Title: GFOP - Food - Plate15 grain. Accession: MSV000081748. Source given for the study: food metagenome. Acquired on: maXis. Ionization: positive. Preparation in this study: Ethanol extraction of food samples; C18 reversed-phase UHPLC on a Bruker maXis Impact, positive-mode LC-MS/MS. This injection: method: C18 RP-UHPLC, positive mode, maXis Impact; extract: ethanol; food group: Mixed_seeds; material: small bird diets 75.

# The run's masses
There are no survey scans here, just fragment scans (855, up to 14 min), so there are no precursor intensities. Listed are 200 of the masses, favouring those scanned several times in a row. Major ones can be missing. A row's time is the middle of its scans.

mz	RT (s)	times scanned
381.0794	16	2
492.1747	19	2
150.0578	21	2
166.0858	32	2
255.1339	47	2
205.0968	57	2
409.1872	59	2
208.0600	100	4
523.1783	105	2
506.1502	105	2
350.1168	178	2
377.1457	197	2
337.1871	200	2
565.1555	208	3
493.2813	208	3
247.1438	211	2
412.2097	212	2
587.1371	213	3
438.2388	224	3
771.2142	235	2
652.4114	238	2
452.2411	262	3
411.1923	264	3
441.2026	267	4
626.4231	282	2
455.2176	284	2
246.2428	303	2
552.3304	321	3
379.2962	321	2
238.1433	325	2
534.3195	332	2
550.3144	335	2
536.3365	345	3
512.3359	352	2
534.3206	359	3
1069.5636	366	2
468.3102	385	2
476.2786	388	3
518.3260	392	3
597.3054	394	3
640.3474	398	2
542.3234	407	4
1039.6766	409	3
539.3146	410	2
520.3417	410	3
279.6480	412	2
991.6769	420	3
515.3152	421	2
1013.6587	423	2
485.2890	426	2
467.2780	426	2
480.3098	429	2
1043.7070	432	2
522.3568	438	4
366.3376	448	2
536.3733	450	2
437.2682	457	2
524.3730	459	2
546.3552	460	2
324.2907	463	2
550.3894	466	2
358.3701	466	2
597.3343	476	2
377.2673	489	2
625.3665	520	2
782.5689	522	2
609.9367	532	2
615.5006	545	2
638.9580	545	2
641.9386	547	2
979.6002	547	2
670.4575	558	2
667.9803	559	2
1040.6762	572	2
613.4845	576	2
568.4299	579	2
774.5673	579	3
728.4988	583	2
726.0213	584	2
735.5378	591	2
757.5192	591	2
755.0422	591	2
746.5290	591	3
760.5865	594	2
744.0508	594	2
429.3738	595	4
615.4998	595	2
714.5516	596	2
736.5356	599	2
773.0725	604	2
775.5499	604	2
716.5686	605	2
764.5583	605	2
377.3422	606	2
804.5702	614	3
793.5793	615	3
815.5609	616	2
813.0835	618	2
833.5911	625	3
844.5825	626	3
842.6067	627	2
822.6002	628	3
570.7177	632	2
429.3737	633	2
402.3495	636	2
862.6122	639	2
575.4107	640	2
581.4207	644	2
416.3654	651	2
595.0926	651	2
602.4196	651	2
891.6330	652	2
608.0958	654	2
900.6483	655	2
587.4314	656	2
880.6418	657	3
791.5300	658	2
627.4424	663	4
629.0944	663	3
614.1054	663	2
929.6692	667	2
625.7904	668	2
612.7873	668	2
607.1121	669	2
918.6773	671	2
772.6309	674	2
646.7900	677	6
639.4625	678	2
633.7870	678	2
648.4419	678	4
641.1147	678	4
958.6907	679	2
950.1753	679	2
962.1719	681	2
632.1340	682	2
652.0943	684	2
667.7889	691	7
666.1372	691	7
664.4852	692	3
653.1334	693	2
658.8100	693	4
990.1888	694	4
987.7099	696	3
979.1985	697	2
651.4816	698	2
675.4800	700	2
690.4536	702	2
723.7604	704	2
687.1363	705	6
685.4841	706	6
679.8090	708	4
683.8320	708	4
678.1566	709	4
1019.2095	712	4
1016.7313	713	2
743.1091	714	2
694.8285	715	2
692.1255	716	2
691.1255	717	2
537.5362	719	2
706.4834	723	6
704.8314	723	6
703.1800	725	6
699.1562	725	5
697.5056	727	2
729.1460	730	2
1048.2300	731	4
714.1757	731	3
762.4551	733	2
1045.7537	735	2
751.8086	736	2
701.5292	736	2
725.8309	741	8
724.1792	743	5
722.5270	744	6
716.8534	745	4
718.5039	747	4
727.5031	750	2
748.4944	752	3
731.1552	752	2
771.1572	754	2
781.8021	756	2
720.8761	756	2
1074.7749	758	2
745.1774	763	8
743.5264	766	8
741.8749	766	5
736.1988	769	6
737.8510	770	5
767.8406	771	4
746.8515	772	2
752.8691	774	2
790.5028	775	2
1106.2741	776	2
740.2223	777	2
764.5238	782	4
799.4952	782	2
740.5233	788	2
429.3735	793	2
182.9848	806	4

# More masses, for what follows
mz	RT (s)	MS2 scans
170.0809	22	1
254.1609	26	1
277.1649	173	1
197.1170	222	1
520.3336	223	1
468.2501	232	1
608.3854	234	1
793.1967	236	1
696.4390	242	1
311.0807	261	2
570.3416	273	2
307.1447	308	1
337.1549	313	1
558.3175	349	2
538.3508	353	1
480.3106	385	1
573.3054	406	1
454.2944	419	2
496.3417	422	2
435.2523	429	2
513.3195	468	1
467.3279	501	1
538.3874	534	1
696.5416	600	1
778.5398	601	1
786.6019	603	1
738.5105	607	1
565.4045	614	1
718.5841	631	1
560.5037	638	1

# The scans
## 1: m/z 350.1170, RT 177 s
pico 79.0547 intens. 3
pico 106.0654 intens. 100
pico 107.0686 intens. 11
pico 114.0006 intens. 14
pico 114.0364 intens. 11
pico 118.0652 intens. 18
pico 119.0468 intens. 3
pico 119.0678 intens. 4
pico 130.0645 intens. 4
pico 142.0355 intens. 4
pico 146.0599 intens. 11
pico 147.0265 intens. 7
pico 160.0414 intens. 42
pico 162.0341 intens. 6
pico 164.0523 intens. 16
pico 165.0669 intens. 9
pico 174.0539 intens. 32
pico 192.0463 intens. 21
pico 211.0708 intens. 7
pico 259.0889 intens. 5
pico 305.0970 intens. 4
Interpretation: Ampicillin, C16H19N3O4S, [M+H]+, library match (level 2). SMILES C1(=O)C(NC(=O)C(N)c2ccccc2)C2SC(C)(C)C(C(=O)O)N12.
Peak assignments: 79.0547 C6H7+ (*c1ccccc1); 106.0654 C7H8N+ (*C(N)c1ccccc1); 114.0006 C4H4NOS+; 114.0364 C5H8NS+; 118.0652 C8H8N+; 146.0599 C9H8NO+; 147.0265 C9H7S+; 160.0414 C6H10NO2S+; 164.0523 C9H10NS+; 165.0669 C8H9N2O2+; 174.0539 C10H8NO2+; 192.0463 C10H10NOS+; 211.0708 C9H11N2O4+; 259.0889 C14H15N2OS+ (loss of C2H5NO3); 305.0970 C15H17N2O3S+ (loss of CH3NO)

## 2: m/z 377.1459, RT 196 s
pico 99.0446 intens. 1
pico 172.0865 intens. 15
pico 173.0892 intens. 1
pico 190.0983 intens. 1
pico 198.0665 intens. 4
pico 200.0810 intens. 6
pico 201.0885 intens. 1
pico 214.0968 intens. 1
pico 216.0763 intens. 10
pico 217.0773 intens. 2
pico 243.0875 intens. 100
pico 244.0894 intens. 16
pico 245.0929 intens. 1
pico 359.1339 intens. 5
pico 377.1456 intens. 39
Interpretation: Putatively Riboflavin (C17H20N4O6, [M+H]+): Cc1cc2nc3c(O)nc(=O)nc-3n(CC(O)C(O)C(O)CO)c2cc1C.
Peak assignments: 99.0446 C5H7O2+; 172.0865 C10H10N3+; 198.0665 C11H8N3O+; 200.0810 C11H10N3O+; 359.1339 C17H19N4O5+ (loss of H2O); 377.1456 C17H21N4O6+ precursor

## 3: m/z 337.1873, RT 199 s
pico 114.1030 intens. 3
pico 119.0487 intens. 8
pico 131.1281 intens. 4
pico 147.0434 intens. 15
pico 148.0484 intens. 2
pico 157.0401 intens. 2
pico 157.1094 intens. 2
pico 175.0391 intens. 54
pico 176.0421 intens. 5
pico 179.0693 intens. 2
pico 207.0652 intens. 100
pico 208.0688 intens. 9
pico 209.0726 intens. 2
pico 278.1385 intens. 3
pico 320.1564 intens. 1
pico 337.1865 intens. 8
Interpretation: [M+H]+ of C16H24N4O4; best candidate, uncertain: Sinapoylagmatine, COc1cc(C=CC(=O)NCCCCN=C(N)N)cc(OC)c1O. Confidence 0.66.
Peak assignments: 119.0487 C8H7O+; 131.1281 C5H15N4+; 147.0434 C9H7O2+; 175.0391 C10H7O3+; 207.0652 C11H11O4+; 337.1865 C16H25N4O4+ precursor
Possible structures for C16H24N4O4 [M+H]+ (probability): Sinapoylagmatine, COc1cc(C=CC(=O)NCCCCN=C(N)N)cc(OC)c1O, p=0.66; something else, p=0.34

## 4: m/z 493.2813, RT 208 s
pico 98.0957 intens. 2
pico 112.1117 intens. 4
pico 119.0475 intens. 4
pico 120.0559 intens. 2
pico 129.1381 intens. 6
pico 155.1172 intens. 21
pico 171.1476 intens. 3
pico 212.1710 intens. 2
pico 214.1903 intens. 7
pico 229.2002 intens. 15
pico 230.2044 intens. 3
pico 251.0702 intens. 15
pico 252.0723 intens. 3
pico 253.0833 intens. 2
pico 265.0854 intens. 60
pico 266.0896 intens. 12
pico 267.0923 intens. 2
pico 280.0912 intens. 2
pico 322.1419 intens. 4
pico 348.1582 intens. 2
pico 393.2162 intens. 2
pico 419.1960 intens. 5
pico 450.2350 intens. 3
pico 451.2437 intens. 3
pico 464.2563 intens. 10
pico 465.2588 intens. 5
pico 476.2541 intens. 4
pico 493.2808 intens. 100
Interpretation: [M+H]+ of C28H36N4O4; a weak lead is O=C1C2c3cc(ccc3OC2c2ccc(O)cc2)C2CC(O)=NCCCN1CCCCNCCCN2 or something close to it. Confidence 0.51.
Peak assignments: 112.1117 C7H14N+; 129.1381 C7H17N2+; 155.1172 C8H15N2O+; 214.1903 C11H24N3O+; 251.0702 C16H11O3+; 265.0854 C17H13O3+; 393.2162 C24H29N2O3+; 419.1960 C25H27N2O4+ (loss of C3H10N2); 450.2350 C26H32N3O4+ (loss of C2H5N); 464.2563 C27H34N3O4+ (loss of CH3N); 476.2541 C28H34N3O4+ (loss of NH3); 493.2808 C28H37N4O4+ precursor
Possible structures for C28H36N4O4 [M+H]+ (probability): O=C1C2c3cc(ccc3OC2c2ccc(O)cc2)C2CC(O)=NCCCN1CCCCNCCCN2, p=0.35; O=C1CC2NCCCNCCCCN(CCCN1)C(=O)C=Cc1ccc(O)c(c1)Oc1ccc2cc1, p=0.12; O=C1CC2NCCCNCCCCN(CCCN1)C(=O)C1c3c(cccc32)OC1c1ccc(O)cc1, p=0.11; O=C1CC2NCCCCNCCCN(CCCN1)C(=O)C1c3cc2ccc3OC1c1ccc(O)cc1, p=0.06; something else, p=0.36

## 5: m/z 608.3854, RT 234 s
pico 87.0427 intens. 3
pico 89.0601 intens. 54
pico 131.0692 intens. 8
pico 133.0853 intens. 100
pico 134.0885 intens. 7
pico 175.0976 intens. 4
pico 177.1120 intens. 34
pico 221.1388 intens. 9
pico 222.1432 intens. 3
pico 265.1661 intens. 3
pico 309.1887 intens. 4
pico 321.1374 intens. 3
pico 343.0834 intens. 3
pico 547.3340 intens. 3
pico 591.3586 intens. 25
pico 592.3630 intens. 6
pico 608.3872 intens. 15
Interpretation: Formula C26H54O14, ion [M+NH4]+. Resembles HO-PEG13-OH (OCCOCCOCCOCCOCCOCCOCCOCCOCCOCCOCCOCCOCCO) but not peak for peak; possibly an isomer.
Peak assignments: 89.0601 C4H9O2+; 133.0853 C6H13O3+; 177.1120 C8H17O4+; 221.1388 C10H21O5+; 265.1661 C12H25O6+; 608.3872 C26H58NO14+ precursor

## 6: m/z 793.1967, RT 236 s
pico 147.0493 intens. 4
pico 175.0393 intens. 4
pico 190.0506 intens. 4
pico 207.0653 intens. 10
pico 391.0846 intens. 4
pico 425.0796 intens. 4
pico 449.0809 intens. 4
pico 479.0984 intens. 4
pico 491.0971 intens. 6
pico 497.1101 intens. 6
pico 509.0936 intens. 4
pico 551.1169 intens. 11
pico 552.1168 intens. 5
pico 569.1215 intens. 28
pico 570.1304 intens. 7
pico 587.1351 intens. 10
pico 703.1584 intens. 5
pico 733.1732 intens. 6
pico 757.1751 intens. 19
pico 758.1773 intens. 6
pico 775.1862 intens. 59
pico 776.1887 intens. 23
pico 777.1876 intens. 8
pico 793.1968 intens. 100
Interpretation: [M+Na]+ of C37H38O18; a weak lead is COc1cc(C=CC(=O)OC2C(c3c(O)c(C4OC(CO)C(O)C(O)C4O)c4oc(-c5ccc(O)cc5)cc(=O)c4c3O)OCC(O)C2O)cc(OC)c1O or something close to it. Confidence 0.52.
Peak assignments: 175.0393 C10H7O3+; 207.0653 C11H11O4+; 449.0809 C22H18NaO9+; 570.1304 C26H27NaO13+•; 703.1584 C34H32NaO15+ (loss of C3H6O3); 733.1732 C35H34NaO16+ (loss of C2H4O2); 775.1862 C37H36NaO17+ (loss of H2O); 793.1968 C37H38NaO18+ precursor

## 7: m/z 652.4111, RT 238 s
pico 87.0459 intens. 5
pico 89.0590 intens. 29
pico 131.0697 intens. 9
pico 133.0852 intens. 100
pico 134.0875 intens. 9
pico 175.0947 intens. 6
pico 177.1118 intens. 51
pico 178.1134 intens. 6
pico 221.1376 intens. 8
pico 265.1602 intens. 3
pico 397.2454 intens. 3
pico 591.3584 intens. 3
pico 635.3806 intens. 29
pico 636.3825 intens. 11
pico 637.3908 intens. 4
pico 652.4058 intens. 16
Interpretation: Tentative: HO-PEG14-OH (C28H58O15, [M+NH4]+), OCCOCCOCCOCCOCCOCCOCCOCCOCCOCCOCCOCCOCCOCCO, or a close isomer.
Peak assignments: 89.0590 C4H9O2+; 131.0697 C6H11O3+; 133.0852 C6H13O3+; 177.1118 C8H17O4+; 221.1376 C10H21O5+; 652.4058 C28H62NO15+ precursor

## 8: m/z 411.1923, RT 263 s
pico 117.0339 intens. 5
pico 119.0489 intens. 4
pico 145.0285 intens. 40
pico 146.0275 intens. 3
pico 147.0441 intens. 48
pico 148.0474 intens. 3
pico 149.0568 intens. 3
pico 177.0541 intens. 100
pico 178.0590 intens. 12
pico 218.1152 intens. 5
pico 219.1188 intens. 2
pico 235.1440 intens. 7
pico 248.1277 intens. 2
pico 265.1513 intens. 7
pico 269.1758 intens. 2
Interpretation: Likely COc1cc(C=CC(=O)NCCCCNC(=O)C=Cc2ccc(O)cc2)ccc1O (C23H26N2O5, [M+H]+). Confidence 0.72.
Peak assignments: 117.0339 C8H5O+; 119.0489 C8H7O+ (*C=Cc1ccc(O)cc1); 145.0285 C9H5O2+; 147.0441 C9H7O2+ coumaroyl acylium; 177.0541 C10H9O3+ feruloyl acylium; 235.1440 C13H19N2O2+ (*NCCCCNC(=O)C=Cc1ccc(O)cc1)
Possible structures for C23H26N2O5 [M+H]+ (probability): COc1cc(C=CC(=O)NCCCCNC(=O)C=Cc2ccc(O)cc2)ccc1O, p=0.72; Coumaroyl feruloylputrescine, COc1cc(C=CC(=O)N(CCCCN)C(=O)C=Cc2ccc(O)cc2)ccc1O, p=0.04; something else, p=0.24

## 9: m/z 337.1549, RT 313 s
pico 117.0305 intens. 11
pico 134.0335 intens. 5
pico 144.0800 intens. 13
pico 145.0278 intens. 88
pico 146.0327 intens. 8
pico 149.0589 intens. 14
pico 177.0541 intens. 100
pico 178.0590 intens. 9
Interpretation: Likely COc1cc(C=CC(=O)NCCc2c[nH]c3ccccc23)ccc1O (C20H20N2O3, [M+H]+). Confidence 0.75.
Peak assignments: 117.0305 C3H5N2O3+; 144.0800 C10H10N+ (*CCc1c[nH]c2ccccc12); 145.0278 C9H5O2+; 149.0589 C9H9O2+ (*C=Cc1ccc(O)c(OC)c1); 177.0541 C10H9O3+ feruloyl acylium
Possible structures for C20H20N2O3 [M+H]+ (probability): COc1cc(C=CC(=O)NCCc2c[nH]c3ccccc23)ccc1O, p=0.75; something else, p=0.25

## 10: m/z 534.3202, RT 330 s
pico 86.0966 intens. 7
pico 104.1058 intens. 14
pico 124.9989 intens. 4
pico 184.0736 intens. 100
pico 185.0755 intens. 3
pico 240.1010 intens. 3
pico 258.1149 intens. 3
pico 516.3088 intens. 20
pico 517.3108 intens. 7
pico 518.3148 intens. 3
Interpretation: A weak lead: LPC 18:3;O, C26H48NO8P, [M+H]+. Confidence 0.50.
Peak assignments: 86.0966 C5H12N+; 104.1058 C5H14NO+; 184.0736 C5H15NO4P+; 516.3088 C26H47NO7P+ (loss of H2O)

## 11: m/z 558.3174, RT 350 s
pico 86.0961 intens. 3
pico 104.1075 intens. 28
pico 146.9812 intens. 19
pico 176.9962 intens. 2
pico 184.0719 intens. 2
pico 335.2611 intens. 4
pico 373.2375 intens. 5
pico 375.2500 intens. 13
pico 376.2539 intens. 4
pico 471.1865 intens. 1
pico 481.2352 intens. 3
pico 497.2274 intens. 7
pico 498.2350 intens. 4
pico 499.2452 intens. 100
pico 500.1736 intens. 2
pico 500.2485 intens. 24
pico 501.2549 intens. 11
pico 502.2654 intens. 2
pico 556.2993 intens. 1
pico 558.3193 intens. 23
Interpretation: [M+Na]+ of PC 18:1, C26H50NO8P. Confidence 0.95.
Peak assignments: 104.1075 C5H14NO+; 146.9812 C2H5NaO4P+; 499.2452 C23H41NaO8P+ (loss of C3H9N); 501.2549 C23H43NaO8P+ (loss of C3H7N); 558.3193 C26H50NNaO8P+ precursor

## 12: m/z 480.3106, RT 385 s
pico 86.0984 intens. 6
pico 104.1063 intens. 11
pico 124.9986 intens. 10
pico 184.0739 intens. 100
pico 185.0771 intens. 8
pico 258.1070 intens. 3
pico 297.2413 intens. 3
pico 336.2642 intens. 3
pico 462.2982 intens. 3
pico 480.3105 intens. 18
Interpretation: lysophosphatidylcholine; LPC 15:1; C23H46NO7P; [M+H]+. Double-bond position and branching are not determined.
Peak assignments: 104.1063 C5H14NO+; 124.9986 C2H6O4P+; 184.0739 C5H15NO4P+; 480.3105 C23H47NO7P+ precursor

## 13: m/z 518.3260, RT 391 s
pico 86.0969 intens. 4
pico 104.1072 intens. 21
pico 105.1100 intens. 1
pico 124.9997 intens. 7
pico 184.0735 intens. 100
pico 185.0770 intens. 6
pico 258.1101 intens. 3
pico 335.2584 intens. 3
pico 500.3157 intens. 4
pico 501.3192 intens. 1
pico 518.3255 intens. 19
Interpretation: [M+H]+ of LPC 18:3, C26H48NO7P (rule-based lipid annotation).
Peak assignments: 104.1072 C5H14NO+; 124.9997 C2H6O4P+; 184.0735 C5H15NO4P+; 500.3157 C26H47NO6P+ (loss of H2O); 518.3255 C26H49NO7P+ precursor

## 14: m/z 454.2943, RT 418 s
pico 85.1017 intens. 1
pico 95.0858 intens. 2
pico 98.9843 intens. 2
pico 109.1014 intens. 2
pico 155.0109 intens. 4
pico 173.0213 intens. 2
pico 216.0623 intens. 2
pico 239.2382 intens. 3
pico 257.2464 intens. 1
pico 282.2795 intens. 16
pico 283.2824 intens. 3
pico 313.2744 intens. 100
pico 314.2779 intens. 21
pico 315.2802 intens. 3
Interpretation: [M+H]+ of LPE 16:0, C21H44NO7P (rule-based lipid annotation).
Peak assignments: 282.2795 C18H36NO+; 313.2744 C19H37O3+

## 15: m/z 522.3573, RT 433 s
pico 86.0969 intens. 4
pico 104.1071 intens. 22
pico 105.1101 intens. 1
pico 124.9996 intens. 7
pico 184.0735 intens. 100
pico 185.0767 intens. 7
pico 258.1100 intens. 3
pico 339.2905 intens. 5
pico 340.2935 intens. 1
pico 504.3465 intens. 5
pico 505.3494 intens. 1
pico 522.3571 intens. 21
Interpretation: [M+H]+ of LPC 18:1, C26H52NO7P (rule-based lipid annotation). The chain is known only by its carbons and double bonds.
Peak assignments: 104.1071 C5H14NO+; 124.9996 C2H6O4P+; 184.0735 C5H15NO4P+; 339.2905 C21H39O3+; 504.3465 C26H51NO6P+ (loss of H2O); 522.3571 C26H53NO7P+ precursor

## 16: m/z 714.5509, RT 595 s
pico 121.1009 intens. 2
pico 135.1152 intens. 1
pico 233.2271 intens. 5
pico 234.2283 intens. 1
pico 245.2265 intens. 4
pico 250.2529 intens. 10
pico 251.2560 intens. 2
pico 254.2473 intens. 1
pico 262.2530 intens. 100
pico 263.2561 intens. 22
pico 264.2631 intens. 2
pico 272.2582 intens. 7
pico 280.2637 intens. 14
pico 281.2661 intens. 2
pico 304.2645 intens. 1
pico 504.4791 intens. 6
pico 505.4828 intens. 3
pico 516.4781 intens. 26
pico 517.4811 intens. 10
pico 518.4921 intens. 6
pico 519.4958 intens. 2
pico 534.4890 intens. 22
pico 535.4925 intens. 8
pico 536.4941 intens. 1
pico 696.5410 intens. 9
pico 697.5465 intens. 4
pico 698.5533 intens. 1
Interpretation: A weak lead: HexCer 34:2;O3, C40H75NO9, [M+H]+. Confidence 0.53.
Peak assignments: 233.2271 C17H29+; 250.2529 C17H32N+; 262.2530 C18H32N+; 272.2582 C16H34NO2+; 280.2637 C18H34NO+; 504.4791 C33H62NO2+; 516.4781 C34H62NO2+; 518.4921 C34H64NO2+; 534.4890 C34H64NO3+; 696.5410 C40H74NO8+ (loss of H2O)

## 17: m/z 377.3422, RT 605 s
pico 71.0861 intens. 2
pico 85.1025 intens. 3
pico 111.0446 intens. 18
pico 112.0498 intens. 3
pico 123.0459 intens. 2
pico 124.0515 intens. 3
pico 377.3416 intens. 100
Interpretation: Likely 5-Nonadecylresorcinol, CCCCCCCCCCCCCCCCCCCc1cc(O)cc(O)c1 or a close isomer (C25H44O2, [M+H]+). Confidence 0.75.
Peak assignments: 71.0861 C5H11+; 111.0446 C6H7O2+; 124.0515 C7H8O2+•; 377.3416 C25H45O2+ precursor

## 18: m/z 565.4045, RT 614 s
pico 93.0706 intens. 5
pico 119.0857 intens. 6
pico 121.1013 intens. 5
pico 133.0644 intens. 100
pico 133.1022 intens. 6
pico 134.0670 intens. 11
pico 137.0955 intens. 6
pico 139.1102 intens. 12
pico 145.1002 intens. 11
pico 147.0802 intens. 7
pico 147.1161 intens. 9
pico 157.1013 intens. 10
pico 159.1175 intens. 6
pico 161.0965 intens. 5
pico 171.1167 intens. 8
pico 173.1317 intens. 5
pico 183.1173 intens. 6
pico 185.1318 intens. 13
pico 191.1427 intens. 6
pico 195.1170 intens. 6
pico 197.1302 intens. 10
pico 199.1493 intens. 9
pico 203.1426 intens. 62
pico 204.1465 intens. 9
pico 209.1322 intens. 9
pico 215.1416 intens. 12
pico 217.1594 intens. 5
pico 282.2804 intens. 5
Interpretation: Tentative: Canthaxanthin (Euglenanone) (C40H52O2, [M+H]+), CC(C=CC=C(C)C=CC1=C(C)C(=O)CCC1(C)C)=CC=CC=C(C)C=CC=C(C)C=CC1=C(C)C(=O)CCC1(C)C, or a close isomer.
Peak assignments: 93.0706 C7H9+; 119.0857 C9H11+; 121.1013 C9H13+; 133.0644 C9H9O+; 133.1022 C10H13+; 137.0955 C9H13O+; 145.1002 C11H13+; 147.0802 C10H11O+; 147.1161 C11H15+; 157.1013 C12H13+; 159.1175 C12H15+; 161.0965 C11H13O+; 171.1167 C13H15+; 173.1317 C13H17+; 183.1173 C14H15+; 185.1318 C14H17+; 191.1427 C13H19O+; 195.1170 C15H15+; 199.1493 C15H19+; 203.1426 C14H19O+; 209.1322 C16H17+; 215.1416 C15H19O+

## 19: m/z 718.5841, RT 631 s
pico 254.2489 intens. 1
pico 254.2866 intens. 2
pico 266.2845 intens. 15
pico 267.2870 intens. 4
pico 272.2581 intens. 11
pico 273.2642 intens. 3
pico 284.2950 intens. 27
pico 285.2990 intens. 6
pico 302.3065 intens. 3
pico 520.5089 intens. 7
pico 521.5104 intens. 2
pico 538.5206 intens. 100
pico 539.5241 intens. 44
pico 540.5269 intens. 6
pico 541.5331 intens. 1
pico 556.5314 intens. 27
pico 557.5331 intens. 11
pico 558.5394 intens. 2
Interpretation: A weak lead: HexCer 34:0;O3, C40H79NO9, [M+H]+. Confidence 0.57.
Peak assignments: 266.2845 C18H36N+; 272.2581 C16H34NO2+; 284.2950 C18H38NO+; 520.5089 C34H66NO2+; 538.5206 C34H68NO3+; 556.5314 C34H70NO4+

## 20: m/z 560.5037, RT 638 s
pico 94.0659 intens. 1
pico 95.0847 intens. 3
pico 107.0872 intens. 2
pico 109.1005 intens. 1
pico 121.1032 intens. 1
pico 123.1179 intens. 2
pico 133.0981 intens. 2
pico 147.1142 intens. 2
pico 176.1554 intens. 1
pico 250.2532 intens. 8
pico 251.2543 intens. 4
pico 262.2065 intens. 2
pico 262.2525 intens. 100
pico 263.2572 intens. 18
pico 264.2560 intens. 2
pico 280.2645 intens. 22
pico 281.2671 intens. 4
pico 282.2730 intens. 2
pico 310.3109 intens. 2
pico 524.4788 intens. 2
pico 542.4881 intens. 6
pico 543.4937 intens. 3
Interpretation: A weak lead: Cer 36:4;O2, C36H65NO3, [M+H]+. Confidence 0.51.
Peak assignments: 250.2532 C17H32N+; 262.2525 C18H32N+; 280.2645 C18H34NO+

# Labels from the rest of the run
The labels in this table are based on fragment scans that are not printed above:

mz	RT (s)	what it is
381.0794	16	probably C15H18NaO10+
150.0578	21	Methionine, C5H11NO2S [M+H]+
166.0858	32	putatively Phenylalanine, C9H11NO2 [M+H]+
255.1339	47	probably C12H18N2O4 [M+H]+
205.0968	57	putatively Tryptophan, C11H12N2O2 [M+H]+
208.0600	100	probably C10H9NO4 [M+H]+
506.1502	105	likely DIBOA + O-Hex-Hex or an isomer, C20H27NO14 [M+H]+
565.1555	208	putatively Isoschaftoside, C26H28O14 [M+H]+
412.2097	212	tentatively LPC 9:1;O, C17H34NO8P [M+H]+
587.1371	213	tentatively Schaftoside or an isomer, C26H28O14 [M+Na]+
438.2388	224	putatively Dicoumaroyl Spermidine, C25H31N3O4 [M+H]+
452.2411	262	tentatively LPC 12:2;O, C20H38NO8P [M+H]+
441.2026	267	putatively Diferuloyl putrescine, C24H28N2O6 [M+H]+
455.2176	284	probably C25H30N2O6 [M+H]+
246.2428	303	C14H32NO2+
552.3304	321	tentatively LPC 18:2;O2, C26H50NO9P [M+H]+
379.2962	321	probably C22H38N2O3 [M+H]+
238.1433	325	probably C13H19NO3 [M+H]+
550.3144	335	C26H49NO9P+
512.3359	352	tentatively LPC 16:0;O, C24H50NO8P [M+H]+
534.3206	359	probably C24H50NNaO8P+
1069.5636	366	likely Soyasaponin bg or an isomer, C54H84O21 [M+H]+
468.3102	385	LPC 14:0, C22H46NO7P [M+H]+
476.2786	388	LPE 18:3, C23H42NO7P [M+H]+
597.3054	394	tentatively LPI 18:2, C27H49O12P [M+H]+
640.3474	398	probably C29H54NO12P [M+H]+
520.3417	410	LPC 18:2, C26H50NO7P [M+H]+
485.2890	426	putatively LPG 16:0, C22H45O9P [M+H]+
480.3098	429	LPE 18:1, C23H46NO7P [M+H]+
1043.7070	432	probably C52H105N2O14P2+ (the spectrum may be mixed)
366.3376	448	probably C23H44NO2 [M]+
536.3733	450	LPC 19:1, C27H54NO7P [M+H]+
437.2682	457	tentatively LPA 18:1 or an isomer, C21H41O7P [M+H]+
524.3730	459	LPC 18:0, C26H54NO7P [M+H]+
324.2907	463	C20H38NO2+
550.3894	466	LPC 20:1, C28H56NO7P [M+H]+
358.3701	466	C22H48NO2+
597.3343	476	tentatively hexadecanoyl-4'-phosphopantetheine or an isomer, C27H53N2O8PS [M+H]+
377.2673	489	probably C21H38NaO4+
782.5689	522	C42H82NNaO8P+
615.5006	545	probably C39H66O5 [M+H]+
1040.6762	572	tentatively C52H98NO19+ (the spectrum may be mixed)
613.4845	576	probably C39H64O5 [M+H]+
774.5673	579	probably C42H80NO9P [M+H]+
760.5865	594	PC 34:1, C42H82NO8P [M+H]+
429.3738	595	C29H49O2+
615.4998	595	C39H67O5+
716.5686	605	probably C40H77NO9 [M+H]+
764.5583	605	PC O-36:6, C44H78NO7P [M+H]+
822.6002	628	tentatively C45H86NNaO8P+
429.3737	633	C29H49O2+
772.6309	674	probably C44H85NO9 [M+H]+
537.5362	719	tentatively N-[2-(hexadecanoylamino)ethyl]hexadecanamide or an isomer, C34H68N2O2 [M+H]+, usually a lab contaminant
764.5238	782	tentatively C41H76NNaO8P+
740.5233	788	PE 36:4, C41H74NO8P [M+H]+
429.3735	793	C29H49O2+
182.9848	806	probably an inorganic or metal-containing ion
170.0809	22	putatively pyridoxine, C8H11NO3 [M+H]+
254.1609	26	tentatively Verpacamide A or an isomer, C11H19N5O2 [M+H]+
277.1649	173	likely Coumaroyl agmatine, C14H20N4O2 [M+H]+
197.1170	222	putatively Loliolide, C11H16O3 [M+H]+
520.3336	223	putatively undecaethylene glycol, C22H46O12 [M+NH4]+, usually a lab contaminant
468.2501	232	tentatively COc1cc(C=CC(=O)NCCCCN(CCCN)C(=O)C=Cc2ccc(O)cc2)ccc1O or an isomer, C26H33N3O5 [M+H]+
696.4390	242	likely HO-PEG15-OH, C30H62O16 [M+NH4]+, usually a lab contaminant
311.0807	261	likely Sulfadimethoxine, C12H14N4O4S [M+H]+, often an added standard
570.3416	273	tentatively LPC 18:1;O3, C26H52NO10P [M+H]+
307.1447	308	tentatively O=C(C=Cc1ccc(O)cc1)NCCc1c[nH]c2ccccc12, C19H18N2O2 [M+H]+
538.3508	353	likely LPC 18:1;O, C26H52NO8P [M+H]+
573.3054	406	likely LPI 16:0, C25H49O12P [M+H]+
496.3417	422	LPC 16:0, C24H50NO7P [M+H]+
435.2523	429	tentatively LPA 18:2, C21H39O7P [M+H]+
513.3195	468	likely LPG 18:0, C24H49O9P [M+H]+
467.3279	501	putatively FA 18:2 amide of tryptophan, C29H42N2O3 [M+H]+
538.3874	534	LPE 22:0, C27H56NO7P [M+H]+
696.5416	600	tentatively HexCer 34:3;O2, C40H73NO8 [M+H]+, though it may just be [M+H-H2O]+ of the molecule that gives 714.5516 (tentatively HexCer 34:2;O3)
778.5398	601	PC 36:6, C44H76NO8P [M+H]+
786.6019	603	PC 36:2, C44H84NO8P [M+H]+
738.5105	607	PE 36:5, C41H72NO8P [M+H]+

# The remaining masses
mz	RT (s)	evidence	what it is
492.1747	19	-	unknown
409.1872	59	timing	probably [2M+H]+ of the molecule that gives 205.0968 (putatively Tryptophan)
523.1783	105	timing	probably [M+NH4]+ of the molecule that gives 506.1502 (likely DIBOA + O-Hex-Hex or an isomer)
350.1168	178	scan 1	putatively Ampicillin, C16H19N3O4S [M+H]+
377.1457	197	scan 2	putatively Riboflavin, C17H20N4O6 [M+H]+
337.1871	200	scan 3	tentatively Sinapoylagmatine, C16H24N4O4 [M+H]+
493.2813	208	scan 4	tentatively O=C1C2c3cc(ccc3OC2c2ccc(O)cc2)C2CC(O)=NCCCN1CCCCNCCCN2 or an isomer, C28H36N4O4 [M+H]+
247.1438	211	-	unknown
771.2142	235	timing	probably [M+H]+ of the molecule that gives 793.1967 (C37H38O18)
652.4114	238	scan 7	tentatively HO-PEG14-OH or an isomer, C28H58O15 [M+NH4]+, usually a lab contaminant
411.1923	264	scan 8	likely COc1cc(C=CC(=O)NCCCCNC(=O)C=Cc2ccc(O)cc2)ccc1O, C23H26N2O5 [M+H]+
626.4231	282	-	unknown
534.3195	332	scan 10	tentatively LPC 18:3;O, C26H48NO8P [M+H]+
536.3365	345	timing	probably [M+H]+ of the molecule that gives 558.3175 (PC 18:1)
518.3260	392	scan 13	LPC 18:3, C26H48NO7P [M+H]+
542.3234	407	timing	probably [M+Na]+ of the molecule that gives 520.3417 (LPC 18:2)
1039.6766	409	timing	probably [2M+H]+ of the molecule that gives 520.3417 (LPC 18:2)
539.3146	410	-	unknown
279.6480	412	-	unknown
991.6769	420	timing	probably [2M+H]+ of the molecule that gives 496.3417 (LPC 16:0)
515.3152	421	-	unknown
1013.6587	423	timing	probably [2M+Na]+ of the molecule that gives 496.3417 (LPC 16:0)
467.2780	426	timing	probably [M+H-H2O]+ of the molecule that gives 485.2890 (putatively LPG 16:0)
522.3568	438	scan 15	LPC 18:1, C26H52NO7P [M+H]+
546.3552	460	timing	probably [M+Na]+ of the molecule that gives 524.3730 (LPC 18:0)
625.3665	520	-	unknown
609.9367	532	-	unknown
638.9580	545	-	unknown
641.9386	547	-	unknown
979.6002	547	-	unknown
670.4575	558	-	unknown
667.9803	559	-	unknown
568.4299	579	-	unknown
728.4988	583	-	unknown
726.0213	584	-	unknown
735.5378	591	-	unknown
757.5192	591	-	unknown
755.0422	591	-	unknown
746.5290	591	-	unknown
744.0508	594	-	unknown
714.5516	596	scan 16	tentatively HexCer 34:2;O3, C40H75NO9 [M+H]+
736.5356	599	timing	probably [M+Na]+ of the molecule that gives 714.5516 (tentatively HexCer 34:2;O3)
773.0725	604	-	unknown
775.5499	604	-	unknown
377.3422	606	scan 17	likely 5-Nonadecylresorcinol or an isomer, C25H44O2 [M+H]+
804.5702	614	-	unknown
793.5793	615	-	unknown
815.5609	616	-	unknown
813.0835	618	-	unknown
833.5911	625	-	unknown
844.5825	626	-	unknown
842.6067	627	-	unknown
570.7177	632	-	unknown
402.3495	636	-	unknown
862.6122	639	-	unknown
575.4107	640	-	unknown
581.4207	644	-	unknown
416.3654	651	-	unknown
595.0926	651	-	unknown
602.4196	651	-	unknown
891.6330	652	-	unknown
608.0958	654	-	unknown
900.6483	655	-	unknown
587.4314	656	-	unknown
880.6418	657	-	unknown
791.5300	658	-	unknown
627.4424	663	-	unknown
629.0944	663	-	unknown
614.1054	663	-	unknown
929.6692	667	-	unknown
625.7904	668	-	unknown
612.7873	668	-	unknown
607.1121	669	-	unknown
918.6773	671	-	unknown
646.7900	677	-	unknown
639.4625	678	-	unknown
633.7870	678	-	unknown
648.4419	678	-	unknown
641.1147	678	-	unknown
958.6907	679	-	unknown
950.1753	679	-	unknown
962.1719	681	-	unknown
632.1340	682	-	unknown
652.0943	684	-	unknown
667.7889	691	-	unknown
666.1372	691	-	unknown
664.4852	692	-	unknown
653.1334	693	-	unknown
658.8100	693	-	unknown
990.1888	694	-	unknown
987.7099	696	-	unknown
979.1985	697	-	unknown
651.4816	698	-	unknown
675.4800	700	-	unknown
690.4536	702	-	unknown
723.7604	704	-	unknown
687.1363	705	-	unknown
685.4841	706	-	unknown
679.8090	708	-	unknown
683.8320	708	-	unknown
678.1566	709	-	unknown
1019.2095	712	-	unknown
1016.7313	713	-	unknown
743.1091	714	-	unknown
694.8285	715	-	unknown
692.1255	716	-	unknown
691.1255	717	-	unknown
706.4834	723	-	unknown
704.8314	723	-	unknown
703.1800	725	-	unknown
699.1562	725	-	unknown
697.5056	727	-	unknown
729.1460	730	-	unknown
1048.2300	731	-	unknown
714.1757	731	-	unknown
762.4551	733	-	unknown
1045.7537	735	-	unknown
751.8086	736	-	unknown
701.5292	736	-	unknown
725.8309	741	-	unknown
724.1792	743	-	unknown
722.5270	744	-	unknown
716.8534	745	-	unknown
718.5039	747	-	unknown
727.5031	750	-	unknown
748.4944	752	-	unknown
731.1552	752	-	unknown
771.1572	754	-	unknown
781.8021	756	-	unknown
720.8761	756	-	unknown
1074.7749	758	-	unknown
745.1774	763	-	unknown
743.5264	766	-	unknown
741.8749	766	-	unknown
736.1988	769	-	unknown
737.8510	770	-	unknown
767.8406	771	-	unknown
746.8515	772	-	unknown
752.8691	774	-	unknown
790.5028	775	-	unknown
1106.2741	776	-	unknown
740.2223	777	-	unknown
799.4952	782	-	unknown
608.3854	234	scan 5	tentatively HO-PEG13-OH or an isomer, C26H54O14 [M+NH4]+, usually a lab contaminant
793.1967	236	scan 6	tentatively COc1cc(C=CC(=O)OC2C(c3c(O)c(C4OC(CO)C(O)C(O)C4O)c4oc(-c5ccc(O)cc5)cc(=O)c4c3O)OCC(O)C2O)cc(OC)c1O or an isomer, C37H38O18 [M+Na]+
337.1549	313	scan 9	likely COc1cc(C=CC(=O)NCCc2c[nH]c3ccccc23)ccc1O, C20H20N2O3 [M+H]+
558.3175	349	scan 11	PC 18:1, C26H50NO8P [M+Na]+
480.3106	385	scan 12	LPC 15:1, C23H46NO7P [M+H]+
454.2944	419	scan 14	LPE 16:0, C21H44NO7P [M+H]+
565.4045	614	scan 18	tentatively Canthaxanthin (Euglenanone) or an isomer, C40H52O2 [M+H]+
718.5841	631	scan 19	tentatively HexCer 34:0;O3, C40H79NO9 [M+H]+
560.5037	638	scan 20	tentatively Cer 36:4;O2, C36H65NO3 [M+H]+

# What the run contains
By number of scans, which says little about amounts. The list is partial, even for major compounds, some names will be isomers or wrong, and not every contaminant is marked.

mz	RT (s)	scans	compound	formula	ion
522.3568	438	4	LPC 18:1	C26H52NO7P	[M+H]+
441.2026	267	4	putatively Diferuloyl putrescine	C24H28N2O6	[M+H]+
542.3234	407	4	LPC 18:2	C26H50NO7P	probably [M+Na]+
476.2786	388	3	LPE 18:3	C23H42NO7P	[M+H]+
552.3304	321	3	tentatively LPC 18:2;O2	C26H50NO9P	[M+H]+
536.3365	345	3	PC 18:1	C26H50NO8P	probably [M+H]+
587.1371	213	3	tentatively Schaftoside or an isomer	C26H28O14	[M+Na]+
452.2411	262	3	tentatively LPC 12:2;O	C20H38NO8P	[M+H]+
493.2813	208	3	tentatively O=C1C2c3cc(ccc3OC2c2ccc(O)cc2)C2CC(O)=NCCCN1CCCCNCCCN2 or an isomer	C28H36N4O4	[M+H]+
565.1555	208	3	putatively Isoschaftoside	C26H28O14	[M+H]+
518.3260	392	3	LPC 18:3	C26H48NO7P	[M+H]+
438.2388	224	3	putatively Dicoumaroyl Spermidine	C25H31N3O4	[M+H]+
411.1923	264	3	likely COc1cc(C=CC(=O)NCCCCNC(=O)C=Cc2ccc(O)cc2)ccc1O	C23H26N2O5	[M+H]+
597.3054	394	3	tentatively LPI 18:2	C27H49O12P	[M+H]+
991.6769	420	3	LPC 16:0	C24H50NO7P	probably [2M+H]+
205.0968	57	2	putatively Tryptophan	C11H12N2O2	[M+H]+
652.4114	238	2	tentatively HO-PEG14-OH or an isomer, usually a lab contaminant	C28H58O15	[M+NH4]+
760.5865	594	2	PC 34:1	C42H82NO8P	[M+H]+
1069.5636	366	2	likely Soyasaponin bg or an isomer	C54H84O21	[M+H]+
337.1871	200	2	tentatively Sinapoylagmatine	C16H24N4O4	[M+H]+
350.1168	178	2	putatively Ampicillin	C16H19N3O4S	[M+H]+
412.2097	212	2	tentatively LPC 9:1;O	C17H34NO8P	[M+H]+
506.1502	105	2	likely DIBOA + O-Hex-Hex or an isomer	C20H27NO14	[M+H]+
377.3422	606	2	likely 5-Nonadecylresorcinol or an isomer	C25H44O2	[M+H]+
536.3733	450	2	LPC 19:1	C27H54NO7P	[M+H]+
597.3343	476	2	tentatively hexadecanoyl-4'-phosphopantetheine or an isomer	C27H53N2O8PS	[M+H]+
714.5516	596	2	tentatively HexCer 34:2;O3	C40H75NO9	[M+H]+
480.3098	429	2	LPE 18:1	C23H46NO7P	[M+H]+
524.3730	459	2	LPC 18:0	C26H54NO7P	[M+H]+
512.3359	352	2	tentatively LPC 16:0;O	C24H50NO8P	[M+H]+
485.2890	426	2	putatively LPG 16:0	C22H45O9P	[M+H]+
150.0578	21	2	Methionine	C5H11NO2S	[M+H]+
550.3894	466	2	LPC 20:1	C28H56NO7P	[M+H]+
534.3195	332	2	tentatively LPC 18:3;O	C26H48NO8P	[M+H]+
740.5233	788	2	PE 36:4	C41H74NO8P	[M+H]+
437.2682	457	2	tentatively LPA 18:1 or an isomer	C21H41O7P	[M+H]+
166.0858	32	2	putatively Phenylalanine	C9H11NO2	[M+H]+
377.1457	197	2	putatively Riboflavin	C17H20N4O6	[M+H]+
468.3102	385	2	LPC 14:0	C22H46NO7P	[M+H]+
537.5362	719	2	tentatively N-[2-(hexadecanoylamino)ethyl]hexadecanamide or an isomer, usually a lab contaminant	C34H68N2O2	[M+H]+
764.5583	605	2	PC O-36:6	C44H78NO7P	[M+H]+
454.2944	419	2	LPE 16:0	C21H44NO7P	[M+H]+
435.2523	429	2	tentatively LPA 18:2	C21H39O7P	[M+H]+
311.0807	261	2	likely Sulfadimethoxine, often an added standard	C12H14N4O4S	[M+H]+
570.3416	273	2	tentatively LPC 18:1;O3	C26H52NO10P	[M+H]+
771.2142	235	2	tentatively COc1cc(C=CC(=O)OC2C(c3c(O)c(C4OC(CO)C(O)C(O)C4O)c4oc(-c5ccc(O)cc5)cc(=O)c4c3O)OCC(O)C2O)cc(OC)c1O or an isomer	C37H38O18	probably [M+H]+
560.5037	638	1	tentatively Cer 36:4;O2	C36H65NO3	[M+H]+
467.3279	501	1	putatively FA 18:2 amide of tryptophan	C29H42N2O3	[M+H]+
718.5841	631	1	tentatively HexCer 34:0;O3	C40H79NO9	[M+H]+
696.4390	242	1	likely HO-PEG15-OH, usually a lab contaminant	C30H62O16	[M+NH4]+
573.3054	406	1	likely LPI 16:0	C25H49O12P	[M+H]+
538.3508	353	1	likely LPC 18:1;O	C26H52NO8P	[M+H]+
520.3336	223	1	putatively undecaethylene glycol, usually a lab contaminant	C22H46O12	[M+NH4]+
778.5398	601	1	PC 36:6	C44H76NO8P	[M+H]+
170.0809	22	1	putatively pyridoxine	C8H11NO3	[M+H]+
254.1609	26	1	tentatively Verpacamide A or an isomer	C11H19N5O2	[M+H]+
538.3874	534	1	LPE 22:0	C27H56NO7P	[M+H]+
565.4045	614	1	tentatively Canthaxanthin (Euglenanone) or an isomer	C40H52O2	[M+H]+
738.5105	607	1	PE 36:5	C41H72NO8P	[M+H]+
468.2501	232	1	tentatively COc1cc(C=CC(=O)NCCCCN(CCCN)C(=O)C=Cc2ccc(O)cc2)ccc1O or an isomer	C26H33N3O5	[M+H]+
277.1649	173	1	likely Coumaroyl agmatine	C14H20N4O2	[M+H]+
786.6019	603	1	PC 36:2	C44H84NO8P	[M+H]+
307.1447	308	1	tentatively O=C(C=Cc1ccc(O)cc1)NCCc1c[nH]c2ccccc12	C19H18N2O2	[M+H]+
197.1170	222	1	putatively Loliolide	C11H16O3	[M+H]+
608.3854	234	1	tentatively HO-PEG13-OH or an isomer, usually a lab contaminant	C26H54O14	[M+NH4]+
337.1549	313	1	likely COc1cc(C=CC(=O)NCCc2c[nH]c3ccccc23)ccc1O	C20H20N2O3	[M+H]+
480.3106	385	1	LPC 15:1	C23H46NO7P	[M+H]+
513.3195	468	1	likely LPG 18:0	C24H49O9P	[M+H]+